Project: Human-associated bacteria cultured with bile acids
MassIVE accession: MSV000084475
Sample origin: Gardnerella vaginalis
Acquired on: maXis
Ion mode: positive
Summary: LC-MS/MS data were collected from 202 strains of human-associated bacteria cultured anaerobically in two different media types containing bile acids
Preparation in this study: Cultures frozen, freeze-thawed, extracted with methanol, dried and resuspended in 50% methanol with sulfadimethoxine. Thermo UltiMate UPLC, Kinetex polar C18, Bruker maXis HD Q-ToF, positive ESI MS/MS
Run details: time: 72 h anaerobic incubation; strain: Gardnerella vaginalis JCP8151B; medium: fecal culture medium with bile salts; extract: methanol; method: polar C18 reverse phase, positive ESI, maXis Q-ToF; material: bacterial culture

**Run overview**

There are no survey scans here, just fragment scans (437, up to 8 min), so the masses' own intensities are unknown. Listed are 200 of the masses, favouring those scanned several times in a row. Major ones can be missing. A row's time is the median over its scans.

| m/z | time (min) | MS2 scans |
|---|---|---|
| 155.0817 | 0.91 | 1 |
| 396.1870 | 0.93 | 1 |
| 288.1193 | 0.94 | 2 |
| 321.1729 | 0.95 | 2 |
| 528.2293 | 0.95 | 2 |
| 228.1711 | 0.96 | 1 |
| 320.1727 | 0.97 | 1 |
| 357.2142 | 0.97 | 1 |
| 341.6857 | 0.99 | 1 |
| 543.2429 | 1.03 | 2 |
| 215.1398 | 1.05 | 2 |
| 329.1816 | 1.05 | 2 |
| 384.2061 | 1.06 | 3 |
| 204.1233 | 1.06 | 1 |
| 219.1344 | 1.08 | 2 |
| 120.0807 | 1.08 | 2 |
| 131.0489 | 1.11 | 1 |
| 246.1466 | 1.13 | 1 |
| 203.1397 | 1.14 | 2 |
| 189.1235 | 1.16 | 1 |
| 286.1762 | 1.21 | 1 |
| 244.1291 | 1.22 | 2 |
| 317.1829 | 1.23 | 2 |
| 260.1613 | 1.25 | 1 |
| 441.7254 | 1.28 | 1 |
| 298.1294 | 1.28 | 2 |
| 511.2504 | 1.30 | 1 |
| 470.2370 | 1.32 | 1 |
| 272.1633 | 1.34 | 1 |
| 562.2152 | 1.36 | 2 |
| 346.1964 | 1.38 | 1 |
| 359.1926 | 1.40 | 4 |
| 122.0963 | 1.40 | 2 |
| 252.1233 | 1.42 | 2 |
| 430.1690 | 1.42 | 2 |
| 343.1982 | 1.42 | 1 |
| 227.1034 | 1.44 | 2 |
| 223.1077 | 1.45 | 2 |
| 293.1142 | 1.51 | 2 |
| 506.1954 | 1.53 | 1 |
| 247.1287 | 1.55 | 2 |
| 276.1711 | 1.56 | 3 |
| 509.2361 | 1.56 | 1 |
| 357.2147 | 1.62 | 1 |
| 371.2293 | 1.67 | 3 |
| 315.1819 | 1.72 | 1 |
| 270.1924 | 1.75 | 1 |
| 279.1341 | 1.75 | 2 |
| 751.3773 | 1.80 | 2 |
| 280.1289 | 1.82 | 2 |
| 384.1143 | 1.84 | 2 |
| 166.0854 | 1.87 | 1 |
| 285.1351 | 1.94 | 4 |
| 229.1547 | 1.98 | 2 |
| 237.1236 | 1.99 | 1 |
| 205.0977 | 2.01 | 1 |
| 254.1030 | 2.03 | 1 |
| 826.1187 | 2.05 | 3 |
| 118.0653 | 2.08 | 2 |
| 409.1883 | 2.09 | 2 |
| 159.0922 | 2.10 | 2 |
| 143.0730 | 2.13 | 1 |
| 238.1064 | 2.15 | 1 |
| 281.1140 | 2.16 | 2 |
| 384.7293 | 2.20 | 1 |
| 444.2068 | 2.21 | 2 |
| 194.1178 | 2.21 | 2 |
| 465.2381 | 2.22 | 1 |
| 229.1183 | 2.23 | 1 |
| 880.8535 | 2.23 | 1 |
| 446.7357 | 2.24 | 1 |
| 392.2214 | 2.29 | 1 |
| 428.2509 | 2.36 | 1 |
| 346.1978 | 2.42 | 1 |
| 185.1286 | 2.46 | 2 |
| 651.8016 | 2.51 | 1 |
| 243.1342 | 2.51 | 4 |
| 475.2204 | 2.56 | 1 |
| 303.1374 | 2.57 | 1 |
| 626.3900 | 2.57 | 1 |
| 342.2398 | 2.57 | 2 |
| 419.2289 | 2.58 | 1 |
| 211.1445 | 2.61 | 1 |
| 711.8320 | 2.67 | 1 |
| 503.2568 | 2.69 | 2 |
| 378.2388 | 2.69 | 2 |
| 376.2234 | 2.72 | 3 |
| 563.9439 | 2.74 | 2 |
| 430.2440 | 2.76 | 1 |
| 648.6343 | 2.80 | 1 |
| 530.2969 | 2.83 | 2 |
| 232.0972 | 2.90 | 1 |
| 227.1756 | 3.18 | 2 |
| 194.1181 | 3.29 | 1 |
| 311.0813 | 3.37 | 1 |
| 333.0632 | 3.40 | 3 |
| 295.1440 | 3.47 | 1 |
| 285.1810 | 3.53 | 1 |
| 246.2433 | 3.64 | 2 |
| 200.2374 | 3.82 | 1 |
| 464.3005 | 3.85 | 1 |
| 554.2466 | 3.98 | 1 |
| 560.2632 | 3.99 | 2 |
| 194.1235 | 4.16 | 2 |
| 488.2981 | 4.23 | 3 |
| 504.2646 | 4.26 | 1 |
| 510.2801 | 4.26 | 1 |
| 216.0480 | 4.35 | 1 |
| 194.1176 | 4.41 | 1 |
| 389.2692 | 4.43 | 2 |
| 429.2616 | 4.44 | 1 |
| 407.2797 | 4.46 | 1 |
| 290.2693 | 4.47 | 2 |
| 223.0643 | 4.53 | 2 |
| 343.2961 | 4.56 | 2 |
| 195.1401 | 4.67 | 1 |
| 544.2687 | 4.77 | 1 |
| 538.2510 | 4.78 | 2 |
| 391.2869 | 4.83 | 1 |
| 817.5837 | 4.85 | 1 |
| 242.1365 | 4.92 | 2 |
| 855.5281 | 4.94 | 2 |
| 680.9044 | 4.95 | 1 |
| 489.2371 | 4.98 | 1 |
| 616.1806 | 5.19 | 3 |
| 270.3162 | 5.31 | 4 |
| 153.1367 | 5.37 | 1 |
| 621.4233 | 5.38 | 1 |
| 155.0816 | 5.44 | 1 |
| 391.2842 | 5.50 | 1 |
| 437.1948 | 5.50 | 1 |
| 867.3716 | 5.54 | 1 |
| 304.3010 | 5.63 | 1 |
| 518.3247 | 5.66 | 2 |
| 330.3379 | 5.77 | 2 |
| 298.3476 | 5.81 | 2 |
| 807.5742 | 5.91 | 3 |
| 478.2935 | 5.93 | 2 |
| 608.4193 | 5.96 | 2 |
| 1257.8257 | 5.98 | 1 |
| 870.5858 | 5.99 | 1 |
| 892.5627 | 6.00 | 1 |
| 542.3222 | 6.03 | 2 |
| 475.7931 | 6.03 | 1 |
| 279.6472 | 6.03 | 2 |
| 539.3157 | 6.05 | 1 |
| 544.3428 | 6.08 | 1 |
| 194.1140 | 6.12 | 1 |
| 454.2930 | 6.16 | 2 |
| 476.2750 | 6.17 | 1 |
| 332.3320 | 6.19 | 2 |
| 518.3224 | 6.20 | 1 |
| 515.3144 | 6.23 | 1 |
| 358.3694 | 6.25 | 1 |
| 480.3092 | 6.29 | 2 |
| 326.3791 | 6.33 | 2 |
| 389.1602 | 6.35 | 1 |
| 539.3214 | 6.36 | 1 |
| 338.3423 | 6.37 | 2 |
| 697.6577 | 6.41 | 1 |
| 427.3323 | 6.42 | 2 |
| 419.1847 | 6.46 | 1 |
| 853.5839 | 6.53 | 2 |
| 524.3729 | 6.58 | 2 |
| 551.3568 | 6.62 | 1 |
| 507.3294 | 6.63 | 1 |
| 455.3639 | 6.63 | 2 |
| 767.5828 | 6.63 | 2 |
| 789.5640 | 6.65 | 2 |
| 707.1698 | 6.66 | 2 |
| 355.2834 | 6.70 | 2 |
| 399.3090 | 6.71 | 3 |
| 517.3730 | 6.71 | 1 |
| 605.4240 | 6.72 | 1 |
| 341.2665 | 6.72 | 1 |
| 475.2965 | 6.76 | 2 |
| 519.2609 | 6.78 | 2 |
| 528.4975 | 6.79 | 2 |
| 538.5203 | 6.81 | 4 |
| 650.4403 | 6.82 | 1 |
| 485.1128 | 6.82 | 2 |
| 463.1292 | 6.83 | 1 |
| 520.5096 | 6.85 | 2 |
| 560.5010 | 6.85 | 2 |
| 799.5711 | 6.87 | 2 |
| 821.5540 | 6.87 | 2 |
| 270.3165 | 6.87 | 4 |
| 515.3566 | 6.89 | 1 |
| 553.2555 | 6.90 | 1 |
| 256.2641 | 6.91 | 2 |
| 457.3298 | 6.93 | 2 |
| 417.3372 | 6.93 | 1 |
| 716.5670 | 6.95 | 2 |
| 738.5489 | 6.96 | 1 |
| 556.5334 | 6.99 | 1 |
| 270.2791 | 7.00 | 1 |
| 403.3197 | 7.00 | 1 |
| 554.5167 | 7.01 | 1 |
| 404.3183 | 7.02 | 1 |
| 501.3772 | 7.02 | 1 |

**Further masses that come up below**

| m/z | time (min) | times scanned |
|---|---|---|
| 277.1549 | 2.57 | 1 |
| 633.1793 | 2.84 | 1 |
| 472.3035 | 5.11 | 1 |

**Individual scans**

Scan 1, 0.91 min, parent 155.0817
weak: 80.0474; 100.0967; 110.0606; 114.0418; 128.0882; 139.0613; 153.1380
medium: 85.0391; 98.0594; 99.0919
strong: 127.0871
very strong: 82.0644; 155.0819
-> [M+H]+ of C7H10N2O2; probably Cyclo-prolylglycine, O=C1NCC(=O)N2CCCC12 or a near isomer. Class: Carboxylic acids and derivatives.
Peak formulas, by exact mass:
- 155.0819 C7H11N2O2+ (precursor)
- 127.0871 C6H11N2O+ loss of CO
- 110.0606 C6H8NO+ loss of CH3NO
- 99.0919 C5H11N2+ loss of C2O2
- 98.0594 C5H8NO+ loss of C2H3NO
- 85.0391 C3H5N2O+ loss of C4H6O
- 82.0644 C5H8N+ loss of C2H3NO2

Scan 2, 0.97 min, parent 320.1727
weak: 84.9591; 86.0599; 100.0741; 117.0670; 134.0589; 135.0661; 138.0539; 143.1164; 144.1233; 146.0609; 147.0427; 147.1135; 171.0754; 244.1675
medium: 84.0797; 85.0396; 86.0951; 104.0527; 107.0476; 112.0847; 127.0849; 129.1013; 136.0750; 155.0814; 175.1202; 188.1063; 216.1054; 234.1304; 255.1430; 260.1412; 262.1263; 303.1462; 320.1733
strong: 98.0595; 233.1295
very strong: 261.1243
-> Tentatively N=C(N)NCCCC1NC(=O)C(Cc2ccc(O)cc2)NC1=O or a related isomer (C15H21N5O3, [M+H]+).
Peak formulas, by exact mass:
- 320.1733 C15H22N5O3+ (precursor)
- 303.1462 C15H19N4O3+ loss of NH3
- 261.1243 C14H17N2O3+ loss of CH5N3
- 188.1063 C12H14NO+
- 155.0814 C7H11N2O2+
- 136.0750 C8H10NO+
- 98.0595 C5H8NO+
- 85.0396 C3H5N2O+

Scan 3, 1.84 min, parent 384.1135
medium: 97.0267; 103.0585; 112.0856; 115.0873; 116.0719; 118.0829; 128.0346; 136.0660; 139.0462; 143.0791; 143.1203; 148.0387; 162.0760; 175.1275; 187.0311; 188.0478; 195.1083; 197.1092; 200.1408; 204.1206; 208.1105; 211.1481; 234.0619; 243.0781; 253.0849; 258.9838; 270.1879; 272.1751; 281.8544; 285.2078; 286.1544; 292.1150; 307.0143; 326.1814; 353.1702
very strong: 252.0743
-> Tentatively S-N6-succinyladenosine, O=C(O)CC(Nc1ncnc2c1ncn2C1OC(CO)C(O)C1O)C(=O)O or a related isomer (C14H17N5O8, [M+H]+). A better scan would help confirm this.
Peak formulas, by exact mass:
- 252.0743 C11H12N2O5+•
- 234.0619 C9H8N5O3+
- 162.0760 C6H12NO4+
- 148.0387 C8H6NO2+
- 128.0346 C5H6NO3+
- 115.0873 C5H11N2O+
- 97.0267 C3H3N3O+•
Chance of each structure for C14H17N5O8 [M+H]+:
- S-N6-succinyladenosine, O=C(O)CC(Nc1ncnc2c1ncn2C1OC(CO)C(O)C1O)C(=O)O: 48%
- none of these: 52%

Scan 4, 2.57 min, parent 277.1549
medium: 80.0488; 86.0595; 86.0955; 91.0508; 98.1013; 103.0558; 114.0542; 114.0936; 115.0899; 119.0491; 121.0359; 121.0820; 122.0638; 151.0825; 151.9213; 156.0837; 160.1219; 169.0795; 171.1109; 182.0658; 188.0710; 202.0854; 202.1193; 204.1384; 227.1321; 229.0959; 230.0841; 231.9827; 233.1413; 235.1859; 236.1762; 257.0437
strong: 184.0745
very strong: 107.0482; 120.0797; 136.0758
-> Tentatively Cyclo(Tyr-Leu), CC(C)CC1NC(=O)C(Cc2ccc(O)cc2)NC1=O or a related isomer (C15H20N2O3, [M+H]+). Class: Carboxylic acids and derivatives.
Peak formulas, by exact mass:
- 233.1413 C14H19NO2+•
- 204.1384 C13H18NO+ loss of C2H3NO2
- 202.0854 C12H12NO2+ loss of C3H9NO
- 188.0710 C11H10NO2+ loss of C4H11NO
- 136.0758 C8H10NO+
- 119.0491 C8H7O+
- 114.0542 C5H8NO2+
- 107.0482 C7H7O+
- 91.0508 C2H7N2O2+
- 86.0955 C5H12N+
- 86.0595 C4H8NO+
- 80.0488 C5H6N+
Chance of each structure for C15H20N2O3 [M+H]+:
- Cyclo(Tyr-Leu), CC(C)CC1NC(=O)C(Cc2ccc(O)cc2)NC1=O: 47%
- CCC(C)C1NC(=O)C(Cc2ccc(O)cc2)NC1=O: 20%
- none of these: 33%

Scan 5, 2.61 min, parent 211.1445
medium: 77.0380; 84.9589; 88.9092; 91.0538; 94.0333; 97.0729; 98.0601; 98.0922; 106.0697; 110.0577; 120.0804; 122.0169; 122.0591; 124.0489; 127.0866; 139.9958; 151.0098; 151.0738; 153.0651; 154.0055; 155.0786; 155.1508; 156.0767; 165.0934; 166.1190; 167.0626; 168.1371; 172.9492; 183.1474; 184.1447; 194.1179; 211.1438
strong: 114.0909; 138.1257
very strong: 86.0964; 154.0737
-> Tentatively Cyclo(proline-leucine), CC(C)CC1NC(=O)C2CCCN2C1=O or a related isomer (C11H18N2O2, [M+H]+).
Peak formulas, by exact mass:
- 211.1438 C11H19N2O2+ (precursor)
- 194.1179 C11H16NO2+ loss of NH3
- 154.0737 C7H10N2O2+•
- 153.0651 C7H9N2O2+ loss of C4H10
- 127.0866 C6H11N2O+ loss of C5H8O
- 122.0591 C7H8NO+ loss of C4H11NO
- 120.0804 C8H10N+ loss of C3H9NO2
- 114.0909 C6H12NO+ loss of C5H7NO
- 98.0601 C5H8NO+
- 91.0538 C7H7+
- 86.0964 C5H12N+
- 77.0380 C6H5+

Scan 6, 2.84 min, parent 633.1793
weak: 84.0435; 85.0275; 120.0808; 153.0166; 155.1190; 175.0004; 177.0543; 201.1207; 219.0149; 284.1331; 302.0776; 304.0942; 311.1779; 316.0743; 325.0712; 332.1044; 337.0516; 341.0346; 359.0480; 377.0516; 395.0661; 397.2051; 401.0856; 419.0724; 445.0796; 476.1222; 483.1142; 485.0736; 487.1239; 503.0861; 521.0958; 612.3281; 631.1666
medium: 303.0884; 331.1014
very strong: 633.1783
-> [M+Na]+ of C28H34O15; probably Hesperidin, COc1ccc(C2CC(=O)c3c(O)cc(OC4OC(COC5OC(C)C(O)C(O)C5O)C(O)C(O)C4O)cc3O2)cc1O or a near isomer. Class: Flavonoids.
Peak formulas, by exact mass:
- 633.1783 C28H34NaO15+ (precursor)
- 487.1239 C24H23O11+
- 483.1142 C21H23O13+
- 377.0516 C17H13O10+
- 337.0516 C13H14NaO9+
- 325.0712 C18H13O6+
- 177.0543 C10H9O3+
- 175.0004 C7H4NaO4+
- 153.0166 C5H6NaO4+
- 85.0275 C4H5O2+
Chance of each structure for C28H34O15 [M+Na]+:
- Hesperidin, COc1ccc(C2CC(=O)c3c(O)cc(OC4OC(COC5OC(C)C(O)C(O)C5O)C(O)C(O)C4O)cc3O2)cc1O: 30%
- Neohesperidin, COc1ccc(C2CC(=O)c3c(O)cc(OC4OC(CO)C(O)C(O)C4OC4OC(C)C(O)C(O)C4O)cc3O2)cc1O: 10%
- COc1cc(C2CC(=O)c3c(O)cc(OC4OC(CO)C(O)C(O)C4OC4OC(C)C(O)C(O)C4O)cc3O2)ccc1O: 4%
- none of these: 56%

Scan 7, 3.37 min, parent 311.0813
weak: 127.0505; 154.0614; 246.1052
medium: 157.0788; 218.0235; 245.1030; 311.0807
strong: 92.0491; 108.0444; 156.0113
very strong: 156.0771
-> Putatively Sulfadimethoxine (C12H14N4O4S, [M+H]+): O=S(=O)(Nc1cc(OC)nc(OC)n1)c1ccc(N)cc1 Could also be Sulfadoxine (COc1ncnc(NS(=O)(=O)c2ccc(N)cc2)c1OC).
Peak formulas, by exact mass:
- 311.0807 C12H15N4O4S+ (precursor)
- 245.1030 C12H13N4O2+ loss of H2O2S
- 218.0235 C6H8N3O4S+ loss of C6H7N
- 156.0771 C6H10N3O2+
- 156.0113 C6H6NO2S+
- 154.0614 C6H8N3O2+
- 127.0505 C5H7N2O2+
- 108.0444 C6H6NO+
- 92.0491 C6H6N+

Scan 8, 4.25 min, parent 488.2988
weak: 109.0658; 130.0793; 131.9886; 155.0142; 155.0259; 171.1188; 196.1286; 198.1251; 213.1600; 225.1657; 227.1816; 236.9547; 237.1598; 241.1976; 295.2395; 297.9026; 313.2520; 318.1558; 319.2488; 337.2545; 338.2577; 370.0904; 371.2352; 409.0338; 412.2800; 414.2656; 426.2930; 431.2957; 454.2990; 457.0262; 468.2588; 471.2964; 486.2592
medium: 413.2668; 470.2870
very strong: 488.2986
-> Tentatively glycocholic acid, CC(CCC(=O)NCC(=O)O)C1CCC2C3C(O)CC4CC(O)CCC4(C)C3CC(O)C12C or a related isomer (C26H43NO6, [M+Na]+). Class: Steroids and steroid derivatives.
Peak formulas, by exact mass:
- 488.2986 C26H43NNaO6+ (precursor)
- 471.2964 C26H42NNaO5+•
- 470.2870 C26H41NNaO5+ loss of H2O
- 414.2656 C25H36NO4+
- 413.2668 C24H38NaO4+ loss of C2H5NO2
- 338.2577 C22H35NaO+•
- 319.2488 C17H35O5+
- 313.2520 C22H33O+
- 198.1251 C12H17NNa+

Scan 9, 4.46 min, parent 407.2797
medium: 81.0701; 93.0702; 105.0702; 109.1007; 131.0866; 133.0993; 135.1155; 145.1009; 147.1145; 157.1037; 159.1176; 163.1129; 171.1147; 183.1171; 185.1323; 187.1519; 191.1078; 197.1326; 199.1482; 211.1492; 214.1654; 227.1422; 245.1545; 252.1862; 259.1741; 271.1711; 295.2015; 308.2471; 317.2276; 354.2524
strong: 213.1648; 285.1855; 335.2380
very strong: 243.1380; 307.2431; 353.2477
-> Likely 3-alpha-7-beta-12-keto, CC(CCC(=O)O)C1CCC2C3C(O)CC4CC(O)CCC4(C)C3CC(=O)C12C (C24H38O5, [M+H]+).

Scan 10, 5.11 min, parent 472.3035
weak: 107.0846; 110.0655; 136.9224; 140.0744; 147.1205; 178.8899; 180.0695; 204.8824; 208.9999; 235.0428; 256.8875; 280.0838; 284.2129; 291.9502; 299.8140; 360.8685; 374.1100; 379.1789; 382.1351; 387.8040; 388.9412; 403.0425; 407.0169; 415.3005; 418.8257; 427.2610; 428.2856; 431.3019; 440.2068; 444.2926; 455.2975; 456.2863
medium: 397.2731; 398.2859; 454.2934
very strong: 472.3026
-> Tentatively glycodeoxycholic acid, CC(CCC(=O)NCC(=O)O)C1CCC2C3CCC4CC(O)CCC4(C)C3CC(O)C12C or a related isomer (C26H43NO5, [M+Na]+).

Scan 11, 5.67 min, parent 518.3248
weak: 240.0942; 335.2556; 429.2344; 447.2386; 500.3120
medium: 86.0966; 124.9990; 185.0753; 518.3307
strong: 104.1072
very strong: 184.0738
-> lysophosphatidylcholine; LPC 18:3; C26H48NO7P; [M+H]+. The chain is known only by its carbons and double bonds.
Peak formulas, by exact mass:
- 184.0738 C5H15NO4P+
- 124.9990 C2H6O4P+
- 104.1072 C5H14NO+
- 86.0966 C5H12N+

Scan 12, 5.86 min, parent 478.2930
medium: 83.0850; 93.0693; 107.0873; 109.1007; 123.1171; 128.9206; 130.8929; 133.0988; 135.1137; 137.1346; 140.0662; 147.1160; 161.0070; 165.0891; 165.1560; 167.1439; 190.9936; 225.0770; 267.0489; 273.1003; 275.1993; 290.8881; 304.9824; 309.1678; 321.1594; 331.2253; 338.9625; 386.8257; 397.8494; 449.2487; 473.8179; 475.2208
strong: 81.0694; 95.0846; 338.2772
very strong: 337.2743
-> [M+H]+ of LPE 18:2, C23H44NO7P (rule-based lipid annotation). Double-bond position and branching are not determined.
Peak formulas, by exact mass:
- 337.2743 C21H37O3+
- 331.2253 C21H31O3+
- 167.1439 C11H19O+
- 147.1160 C11H15+
- 123.1171 C9H15+
- 109.1007 C8H13+
- 95.0846 C7H11+
- 93.0693 C7H9+
- 83.0850 C6H11+
- 81.0694 C6H9+

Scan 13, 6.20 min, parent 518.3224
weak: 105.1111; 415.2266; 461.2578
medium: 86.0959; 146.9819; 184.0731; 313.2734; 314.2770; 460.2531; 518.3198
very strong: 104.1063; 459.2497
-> Tentative: LPC 16:0 (C24H50NO7P, [M+Na]+). The spectrum gives chain length, not branching or attachment site. Compound class: lysophosphatidylcholine.
Peak formulas, by exact mass:
- 518.3198 C24H50NNaO7P+ (precursor)
- 459.2497 C21H41NaO7P+ loss of C3H9N
- 313.2734 C19H37O3+
- 146.9819 C2H5NaO4P+
- 104.1063 C5H14NO+
- 86.0959 C5H12N+

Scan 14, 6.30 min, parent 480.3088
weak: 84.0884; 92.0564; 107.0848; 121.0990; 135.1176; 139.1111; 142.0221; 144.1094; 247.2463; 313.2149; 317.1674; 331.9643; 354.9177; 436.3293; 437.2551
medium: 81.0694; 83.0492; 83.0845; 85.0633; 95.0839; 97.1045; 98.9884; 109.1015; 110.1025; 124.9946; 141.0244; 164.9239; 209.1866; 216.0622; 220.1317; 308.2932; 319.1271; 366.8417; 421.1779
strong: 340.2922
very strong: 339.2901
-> Fragments are those of a lysophosphatidylethanolamine. Mass fits LPE 18:1, C23H46NO7P, as [M+H]+.
Peak formulas, by exact mass:
- 339.2901 C21H39O3+
- 216.0622 C5H15NO6P+
- 139.1111 C9H15O+
- 109.1015 C8H13+
- 107.0848 C8H11+
- 83.0845 C6H11+
- 83.0492 C5H7O+
- 81.0694 C6H9+

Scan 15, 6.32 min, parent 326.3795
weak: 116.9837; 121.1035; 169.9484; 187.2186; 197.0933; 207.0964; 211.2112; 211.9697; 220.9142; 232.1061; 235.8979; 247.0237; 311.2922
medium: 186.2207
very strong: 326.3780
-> Tentatively Didecyl-dimethylammonium, CCCCCCCCCC[N+](C)(C)CCCCCCCCCC or a related isomer (C22H48N, [M]+).

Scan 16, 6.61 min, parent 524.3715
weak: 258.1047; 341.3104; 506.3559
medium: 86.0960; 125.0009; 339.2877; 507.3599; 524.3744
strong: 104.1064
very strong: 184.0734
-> Lipid: LPC 18:0 (C26H54NO7P, [M+H]+). Branching and the place of the chain on the backbone are not determined.
Peak formulas, by exact mass:
- 524.3744 C26H55NO7P+ (precursor)
- 339.2877 C21H39O3+
- 184.0734 C5H15NO4P+
- 104.1064 C5H14NO+
- 86.0960 C5H12N+

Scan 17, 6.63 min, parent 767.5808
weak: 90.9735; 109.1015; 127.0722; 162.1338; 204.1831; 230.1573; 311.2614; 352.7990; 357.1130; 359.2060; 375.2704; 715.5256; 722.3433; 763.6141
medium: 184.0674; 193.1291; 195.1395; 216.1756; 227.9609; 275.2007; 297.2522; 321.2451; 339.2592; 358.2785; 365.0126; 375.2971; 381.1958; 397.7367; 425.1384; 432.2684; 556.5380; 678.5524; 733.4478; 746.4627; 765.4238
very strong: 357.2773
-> [M+H]+ of C48H78O7; probably CC(CCC(=O)OC(=O)CCC(C)C1CCC2C3C(O)CC4CC(O)CCC4(C)C3CCC12C)C1CCC2C3C(O)CC4CC(O)CCC4(C)C3CCC12C or a near isomer. Class: Steroids and steroid derivatives.
Peak formulas, by exact mass:
- 359.2060 C18H31O7+
- 357.2773 C24H37O2+
- 275.2007 C18H27O2+
- 109.1015 C8H13+

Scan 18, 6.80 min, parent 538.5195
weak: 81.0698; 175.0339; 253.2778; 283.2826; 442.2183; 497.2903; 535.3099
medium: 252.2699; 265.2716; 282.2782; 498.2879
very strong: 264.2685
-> The fragments point to ceramide: Cer 18:1;O2/16:0, C34H67NO3, [M+H]+. Double-bond positions are not determined.
Peak formulas, by exact mass:
- 282.2782 C18H36NO+
- 264.2685 C18H34N+

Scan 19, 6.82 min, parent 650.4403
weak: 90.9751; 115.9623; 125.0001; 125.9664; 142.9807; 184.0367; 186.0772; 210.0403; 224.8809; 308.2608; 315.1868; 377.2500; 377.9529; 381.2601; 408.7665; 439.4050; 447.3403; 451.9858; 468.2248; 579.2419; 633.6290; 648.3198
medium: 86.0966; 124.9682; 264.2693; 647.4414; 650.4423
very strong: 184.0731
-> Probably PC 25:1;O, C33H64NO9P, as [M+H]+.
Peak formulas, by exact mass:
- 650.4423 C33H65NO9P+ (precursor)
- 264.2693 C18H34N+
- 184.0731 C5H15NO4P+
- 86.0966 C5H12N+

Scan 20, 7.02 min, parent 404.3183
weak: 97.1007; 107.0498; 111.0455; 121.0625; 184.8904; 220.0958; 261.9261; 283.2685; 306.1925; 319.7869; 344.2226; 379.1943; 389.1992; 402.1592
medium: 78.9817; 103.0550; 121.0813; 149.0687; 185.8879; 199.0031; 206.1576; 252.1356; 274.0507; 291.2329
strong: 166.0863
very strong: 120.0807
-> Tentatively Phe-C16:0, CCCCCCCCCCCCCCCC(=O)NC(Cc1ccccc1)C(=O)O or a related isomer (C25H41NO3, [M+H]+). A better scan would help confirm this.
Peak formulas, by exact mass:
- 291.2329 C19H31O2+
- 166.0863 C9H12NO2+
- 120.0807 C8H10N+
- 103.0550 C8H7+
- 97.1007 C7H13+
Chance of each structure for C25H41NO3 [M+H]+:
- Phe-C16:0, CCCCCCCCCCCCCCCC(=O)NC(Cc1ccccc1)C(=O)O: 46%
- none of these: 54%

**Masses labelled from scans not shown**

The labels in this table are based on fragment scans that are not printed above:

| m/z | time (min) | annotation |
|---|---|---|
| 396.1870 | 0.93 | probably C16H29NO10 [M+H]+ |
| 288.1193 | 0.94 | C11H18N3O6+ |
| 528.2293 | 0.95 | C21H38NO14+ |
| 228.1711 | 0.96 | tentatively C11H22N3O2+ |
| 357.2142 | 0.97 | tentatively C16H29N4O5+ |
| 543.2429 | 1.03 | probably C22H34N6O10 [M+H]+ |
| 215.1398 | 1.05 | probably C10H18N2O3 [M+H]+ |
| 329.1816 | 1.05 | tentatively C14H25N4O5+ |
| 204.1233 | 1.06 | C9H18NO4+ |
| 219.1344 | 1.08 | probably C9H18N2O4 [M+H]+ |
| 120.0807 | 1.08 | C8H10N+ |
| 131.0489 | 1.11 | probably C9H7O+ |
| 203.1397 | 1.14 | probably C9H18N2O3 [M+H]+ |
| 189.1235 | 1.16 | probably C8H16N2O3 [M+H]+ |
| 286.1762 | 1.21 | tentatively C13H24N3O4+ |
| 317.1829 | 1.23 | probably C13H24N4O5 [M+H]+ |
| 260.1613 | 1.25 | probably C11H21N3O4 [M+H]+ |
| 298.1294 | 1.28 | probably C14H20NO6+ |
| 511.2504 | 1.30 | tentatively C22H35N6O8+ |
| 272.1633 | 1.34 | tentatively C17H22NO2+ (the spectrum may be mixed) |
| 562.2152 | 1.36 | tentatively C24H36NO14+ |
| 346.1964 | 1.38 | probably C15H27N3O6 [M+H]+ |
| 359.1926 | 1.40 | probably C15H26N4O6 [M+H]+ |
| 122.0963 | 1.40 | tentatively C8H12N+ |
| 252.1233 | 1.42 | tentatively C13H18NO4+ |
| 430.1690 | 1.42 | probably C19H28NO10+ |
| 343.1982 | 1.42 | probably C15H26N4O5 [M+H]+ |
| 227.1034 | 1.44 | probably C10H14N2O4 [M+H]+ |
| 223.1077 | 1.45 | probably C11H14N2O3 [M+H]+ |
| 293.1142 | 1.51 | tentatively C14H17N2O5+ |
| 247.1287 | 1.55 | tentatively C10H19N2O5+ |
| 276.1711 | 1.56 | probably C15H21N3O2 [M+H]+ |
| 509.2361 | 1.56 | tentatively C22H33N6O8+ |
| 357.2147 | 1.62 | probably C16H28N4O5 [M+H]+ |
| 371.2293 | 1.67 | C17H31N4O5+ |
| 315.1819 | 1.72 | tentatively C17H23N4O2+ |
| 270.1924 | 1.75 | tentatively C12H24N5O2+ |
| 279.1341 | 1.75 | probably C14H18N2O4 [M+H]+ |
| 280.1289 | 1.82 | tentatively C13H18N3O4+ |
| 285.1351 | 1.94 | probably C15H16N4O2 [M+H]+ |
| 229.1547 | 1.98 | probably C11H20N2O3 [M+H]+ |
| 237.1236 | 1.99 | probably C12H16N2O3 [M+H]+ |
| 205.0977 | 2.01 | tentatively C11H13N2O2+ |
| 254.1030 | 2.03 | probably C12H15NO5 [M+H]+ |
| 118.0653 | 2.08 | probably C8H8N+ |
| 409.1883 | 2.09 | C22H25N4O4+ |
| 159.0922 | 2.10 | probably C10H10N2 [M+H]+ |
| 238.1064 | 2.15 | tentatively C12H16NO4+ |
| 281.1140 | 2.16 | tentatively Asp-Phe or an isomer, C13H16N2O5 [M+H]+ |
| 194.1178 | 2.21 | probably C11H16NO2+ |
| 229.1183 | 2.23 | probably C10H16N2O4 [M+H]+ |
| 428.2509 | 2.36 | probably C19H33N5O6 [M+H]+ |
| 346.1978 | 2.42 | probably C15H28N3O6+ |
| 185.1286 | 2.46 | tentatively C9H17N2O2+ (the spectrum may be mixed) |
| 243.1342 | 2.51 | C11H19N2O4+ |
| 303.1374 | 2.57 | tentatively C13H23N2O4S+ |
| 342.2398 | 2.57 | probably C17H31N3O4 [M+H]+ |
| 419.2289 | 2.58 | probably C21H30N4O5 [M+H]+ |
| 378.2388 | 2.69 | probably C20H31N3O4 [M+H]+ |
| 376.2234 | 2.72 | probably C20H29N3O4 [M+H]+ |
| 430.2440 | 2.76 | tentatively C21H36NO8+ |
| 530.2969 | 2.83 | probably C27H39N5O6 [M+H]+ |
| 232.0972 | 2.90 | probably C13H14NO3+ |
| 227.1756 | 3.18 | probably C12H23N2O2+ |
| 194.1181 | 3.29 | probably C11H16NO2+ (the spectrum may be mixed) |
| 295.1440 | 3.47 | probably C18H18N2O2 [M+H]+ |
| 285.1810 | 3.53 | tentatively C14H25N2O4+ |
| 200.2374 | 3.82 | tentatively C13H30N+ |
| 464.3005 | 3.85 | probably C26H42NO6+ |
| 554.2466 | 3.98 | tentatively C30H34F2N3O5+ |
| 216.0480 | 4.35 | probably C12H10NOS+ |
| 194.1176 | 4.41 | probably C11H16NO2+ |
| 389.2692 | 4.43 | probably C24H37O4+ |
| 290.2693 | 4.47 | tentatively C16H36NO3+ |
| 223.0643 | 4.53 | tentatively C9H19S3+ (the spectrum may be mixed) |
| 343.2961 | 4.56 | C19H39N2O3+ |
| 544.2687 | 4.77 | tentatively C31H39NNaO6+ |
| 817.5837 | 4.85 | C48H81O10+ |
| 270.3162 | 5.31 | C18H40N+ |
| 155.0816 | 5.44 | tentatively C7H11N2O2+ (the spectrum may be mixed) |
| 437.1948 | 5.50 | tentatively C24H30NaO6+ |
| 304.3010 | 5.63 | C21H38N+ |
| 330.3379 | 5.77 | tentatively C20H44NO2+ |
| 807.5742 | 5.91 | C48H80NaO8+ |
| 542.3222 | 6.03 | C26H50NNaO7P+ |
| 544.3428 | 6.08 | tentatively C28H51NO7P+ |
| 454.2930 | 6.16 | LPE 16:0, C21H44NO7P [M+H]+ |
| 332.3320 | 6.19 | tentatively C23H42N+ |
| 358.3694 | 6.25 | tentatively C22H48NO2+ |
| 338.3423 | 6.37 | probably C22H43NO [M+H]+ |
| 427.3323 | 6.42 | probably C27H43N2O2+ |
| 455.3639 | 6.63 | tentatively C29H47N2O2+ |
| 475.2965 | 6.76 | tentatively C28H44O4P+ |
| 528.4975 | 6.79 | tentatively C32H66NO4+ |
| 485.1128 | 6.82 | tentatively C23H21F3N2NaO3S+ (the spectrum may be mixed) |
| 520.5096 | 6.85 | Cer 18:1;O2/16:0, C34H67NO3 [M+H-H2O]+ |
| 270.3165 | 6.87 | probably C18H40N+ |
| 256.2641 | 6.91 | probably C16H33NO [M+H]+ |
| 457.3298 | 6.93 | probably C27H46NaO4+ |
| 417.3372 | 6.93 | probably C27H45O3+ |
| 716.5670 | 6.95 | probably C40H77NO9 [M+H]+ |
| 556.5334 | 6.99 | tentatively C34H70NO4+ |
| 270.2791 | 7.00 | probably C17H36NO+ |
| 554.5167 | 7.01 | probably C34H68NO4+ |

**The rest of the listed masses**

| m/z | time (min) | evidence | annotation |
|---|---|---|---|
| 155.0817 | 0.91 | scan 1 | likely Cyclo-prolylglycine or an isomer, C7H10N2O2 [M+H]+ |
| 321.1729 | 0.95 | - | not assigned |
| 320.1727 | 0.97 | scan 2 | tentatively N=C(N)NCCCC1NC(=O)C(Cc2ccc(O)cc2)NC1=O or an isomer, C15H21N5O3 [M+H]+ |
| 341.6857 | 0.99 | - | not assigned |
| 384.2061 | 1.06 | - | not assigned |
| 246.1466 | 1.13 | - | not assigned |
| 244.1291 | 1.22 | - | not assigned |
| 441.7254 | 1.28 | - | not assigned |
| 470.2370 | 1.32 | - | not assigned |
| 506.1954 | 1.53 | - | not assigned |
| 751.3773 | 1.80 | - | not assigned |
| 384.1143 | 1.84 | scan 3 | tentatively S-N6-succinyladenosine or an isomer, C14H17N5O8 [M+H]+ |
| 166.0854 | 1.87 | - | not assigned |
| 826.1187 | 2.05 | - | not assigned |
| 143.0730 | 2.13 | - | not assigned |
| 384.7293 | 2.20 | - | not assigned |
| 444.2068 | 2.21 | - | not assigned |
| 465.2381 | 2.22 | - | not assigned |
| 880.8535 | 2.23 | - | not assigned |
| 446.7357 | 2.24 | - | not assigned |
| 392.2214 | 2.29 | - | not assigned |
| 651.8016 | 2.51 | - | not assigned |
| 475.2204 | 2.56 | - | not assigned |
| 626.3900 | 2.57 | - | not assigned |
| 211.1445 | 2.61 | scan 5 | tentatively Cyclo(proline-leucine) or an isomer, C11H18N2O2 [M+H]+ |
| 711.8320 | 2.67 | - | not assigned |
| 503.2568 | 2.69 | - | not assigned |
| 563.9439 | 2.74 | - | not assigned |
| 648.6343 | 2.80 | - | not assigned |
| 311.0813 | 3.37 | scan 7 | putatively Sulfadimethoxine or an isomer, C12H14N4O4S [M+H]+, often an added standard |
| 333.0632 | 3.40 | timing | probably [M+Na]+ of the molecule that gives 311.0813 (putatively Sulfadimethoxine or an isomer), often an added standard |
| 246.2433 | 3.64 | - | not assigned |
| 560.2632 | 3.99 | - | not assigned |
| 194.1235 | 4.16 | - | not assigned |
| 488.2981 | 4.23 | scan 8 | tentatively glycocholic acid or an isomer, C26H43NO6 [M+Na]+ |
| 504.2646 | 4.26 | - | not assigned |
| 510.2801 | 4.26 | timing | probably [M+2Na-H]+ of the molecule that gives 488.2981 (tentatively glycocholic acid or an isomer) |
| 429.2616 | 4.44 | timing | probably [M+Na]+ of the molecule that gives 407.2797 (likely 3-alpha-7-beta-12-keto) |
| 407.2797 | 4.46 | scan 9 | likely 3-alpha-7-beta-12-keto, C24H38O5 [M+H]+ |
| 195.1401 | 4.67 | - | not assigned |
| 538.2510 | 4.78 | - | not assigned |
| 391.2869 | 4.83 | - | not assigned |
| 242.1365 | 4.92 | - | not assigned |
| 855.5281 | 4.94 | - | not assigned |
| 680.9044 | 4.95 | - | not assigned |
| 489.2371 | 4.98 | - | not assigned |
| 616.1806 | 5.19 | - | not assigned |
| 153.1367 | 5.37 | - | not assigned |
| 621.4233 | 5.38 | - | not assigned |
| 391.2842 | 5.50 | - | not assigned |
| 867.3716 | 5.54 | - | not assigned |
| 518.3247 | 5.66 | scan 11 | LPC 18:3, C26H48NO7P [M+H]+ |
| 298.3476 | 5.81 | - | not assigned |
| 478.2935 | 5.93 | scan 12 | LPE 18:2, C23H44NO7P [M+H]+ |
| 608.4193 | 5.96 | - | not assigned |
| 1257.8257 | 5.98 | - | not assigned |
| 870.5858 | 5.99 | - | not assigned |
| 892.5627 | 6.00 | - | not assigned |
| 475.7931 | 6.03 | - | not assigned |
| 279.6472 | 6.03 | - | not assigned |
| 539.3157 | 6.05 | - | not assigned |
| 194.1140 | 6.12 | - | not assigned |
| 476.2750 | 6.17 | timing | probably [M+Na]+ of the molecule that gives 454.2930 (LPE 16:0) |
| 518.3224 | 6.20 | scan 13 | tentatively LPC 16:0 or an isomer, C24H50NO7P [M+Na]+ |
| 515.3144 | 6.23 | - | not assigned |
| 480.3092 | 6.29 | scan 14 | LPE 18:1, C23H46NO7P [M+H]+ |
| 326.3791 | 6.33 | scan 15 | tentatively Didecyl-dimethylammonium or an isomer, C22H48N [M]+, usually a lab contaminant |
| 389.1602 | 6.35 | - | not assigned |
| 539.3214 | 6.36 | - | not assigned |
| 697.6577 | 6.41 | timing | probably [2M+Na]+ of the molecule that gives 338.3423 (C22H43NO) |
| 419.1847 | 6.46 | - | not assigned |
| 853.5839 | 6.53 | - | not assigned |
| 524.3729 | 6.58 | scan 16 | LPC 18:0, C26H54NO7P [M+H]+ |
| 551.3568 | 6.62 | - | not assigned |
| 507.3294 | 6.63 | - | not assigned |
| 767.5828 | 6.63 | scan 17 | likely CC(CCC(=O)OC(=O)CCC(C)C1CCC2C3C(O)CC4CC(O)CCC4(C)C3CCC12C)C1CCC2C3C(O)CC4CC(O)CCC4(C)C3CCC12C or an isomer, C48H78O7 [M+H]+ |
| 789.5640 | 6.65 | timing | probably [M+Na]+ of the molecule that gives 767.5828 (C48H78O7) |
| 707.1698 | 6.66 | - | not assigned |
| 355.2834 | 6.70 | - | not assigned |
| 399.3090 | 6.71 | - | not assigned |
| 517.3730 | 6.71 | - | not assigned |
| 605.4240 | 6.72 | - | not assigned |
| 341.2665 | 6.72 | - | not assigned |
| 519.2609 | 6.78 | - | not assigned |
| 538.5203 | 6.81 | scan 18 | Cer 18:1;O2/16:0, C34H67NO3 [M+H]+ |
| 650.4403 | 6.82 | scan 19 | likely PC 25:1;O, C33H64NO9P [M+H]+ |
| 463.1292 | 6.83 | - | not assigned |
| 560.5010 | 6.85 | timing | probably [M+Na]+ of the molecule that gives 538.5203 (Cer 18:1;O2/16:0) |
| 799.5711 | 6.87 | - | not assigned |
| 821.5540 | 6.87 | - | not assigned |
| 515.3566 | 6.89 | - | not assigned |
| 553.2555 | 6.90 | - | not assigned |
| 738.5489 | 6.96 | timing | probably [M+Na]+ of the molecule that gives 716.5670 (C40H77NO9) |
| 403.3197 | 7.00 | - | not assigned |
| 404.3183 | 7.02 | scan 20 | tentatively Phe-C16:0 or an isomer, C25H41NO3 [M+H]+ |
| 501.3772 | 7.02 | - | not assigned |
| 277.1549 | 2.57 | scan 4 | tentatively Cyclo(Tyr-Leu) or an isomer, C15H20N2O3 [M+H]+ |
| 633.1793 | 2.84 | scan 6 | likely Hesperidin or an isomer, C28H34O15 [M+Na]+ |
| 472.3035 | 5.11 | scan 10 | tentatively glycodeoxycholic acid or an isomer, C26H43NO5 [M+Na]+ |

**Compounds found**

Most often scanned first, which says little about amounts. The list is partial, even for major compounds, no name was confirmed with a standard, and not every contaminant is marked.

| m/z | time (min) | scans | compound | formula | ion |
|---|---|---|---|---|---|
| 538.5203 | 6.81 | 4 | Cer 18:1;O2/16:0 | C34H67NO3 | [M+H]+ |
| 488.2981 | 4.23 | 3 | tentatively glycocholic acid or an isomer | C26H43NO6 | [M+Na]+ |
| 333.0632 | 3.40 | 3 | putatively Sulfadimethoxine or an isomer, often an added standard | C12H14N4O4S | probably [M+Na]+ |
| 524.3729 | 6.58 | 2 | LPC 18:0 | C26H54NO7P | [M+H]+ |
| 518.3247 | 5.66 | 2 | LPC 18:3 | C26H48NO7P | [M+H]+ |
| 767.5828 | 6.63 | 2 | likely CC(CCC(=O)OC(=O)CCC(C)C1CCC2C3C(O)CC4CC(O)CCC4(C)C3CCC12C)C1CCC2C3C(O)CC4CC(O)CCC4(C)C3CCC12C or an isomer | C48H78O7 | [M+H]+ |
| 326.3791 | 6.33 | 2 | tentatively Didecyl-dimethylammonium or an isomer, usually a lab contaminant | C22H48N | [M]+ |
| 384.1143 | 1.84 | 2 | tentatively S-N6-succinyladenosine or an isomer | C14H17N5O8 | [M+H]+ |
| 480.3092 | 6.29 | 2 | LPE 18:1 | C23H46NO7P | [M+H]+ |
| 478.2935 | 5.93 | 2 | LPE 18:2 | C23H44NO7P | [M+H]+ |
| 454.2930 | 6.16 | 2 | LPE 16:0 | C21H44NO7P | [M+H]+ |
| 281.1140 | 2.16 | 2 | tentatively Asp-Phe or an isomer | C13H16N2O5 | [M+H]+ |
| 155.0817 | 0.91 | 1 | likely Cyclo-prolylglycine or an isomer | C7H10N2O2 | [M+H]+ |
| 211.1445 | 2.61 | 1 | tentatively Cyclo(proline-leucine) or an isomer | C11H18N2O2 | [M+H]+ |
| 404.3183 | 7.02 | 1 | tentatively Phe-C16:0 or an isomer | C25H41NO3 | [M+H]+ |
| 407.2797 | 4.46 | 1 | likely 3-alpha-7-beta-12-keto | C24H38O5 | [M+H]+ |
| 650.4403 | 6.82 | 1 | likely PC 25:1;O | C33H64NO9P | [M+H]+ |
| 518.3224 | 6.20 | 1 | tentatively LPC 16:0 or an isomer | C24H50NO7P | [M+Na]+ |
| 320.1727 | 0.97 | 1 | tentatively N=C(N)NCCCC1NC(=O)C(Cc2ccc(O)cc2)NC1=O or an isomer | C15H21N5O3 | [M+H]+ |
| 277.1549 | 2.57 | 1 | tentatively Cyclo(Tyr-Leu) or an isomer | C15H20N2O3 | [M+H]+ |
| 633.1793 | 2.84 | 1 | likely Hesperidin or an isomer | C28H34O15 | [M+Na]+ |
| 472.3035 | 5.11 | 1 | tentatively glycodeoxycholic acid or an isomer | C26H43NO5 | [M+Na]+ |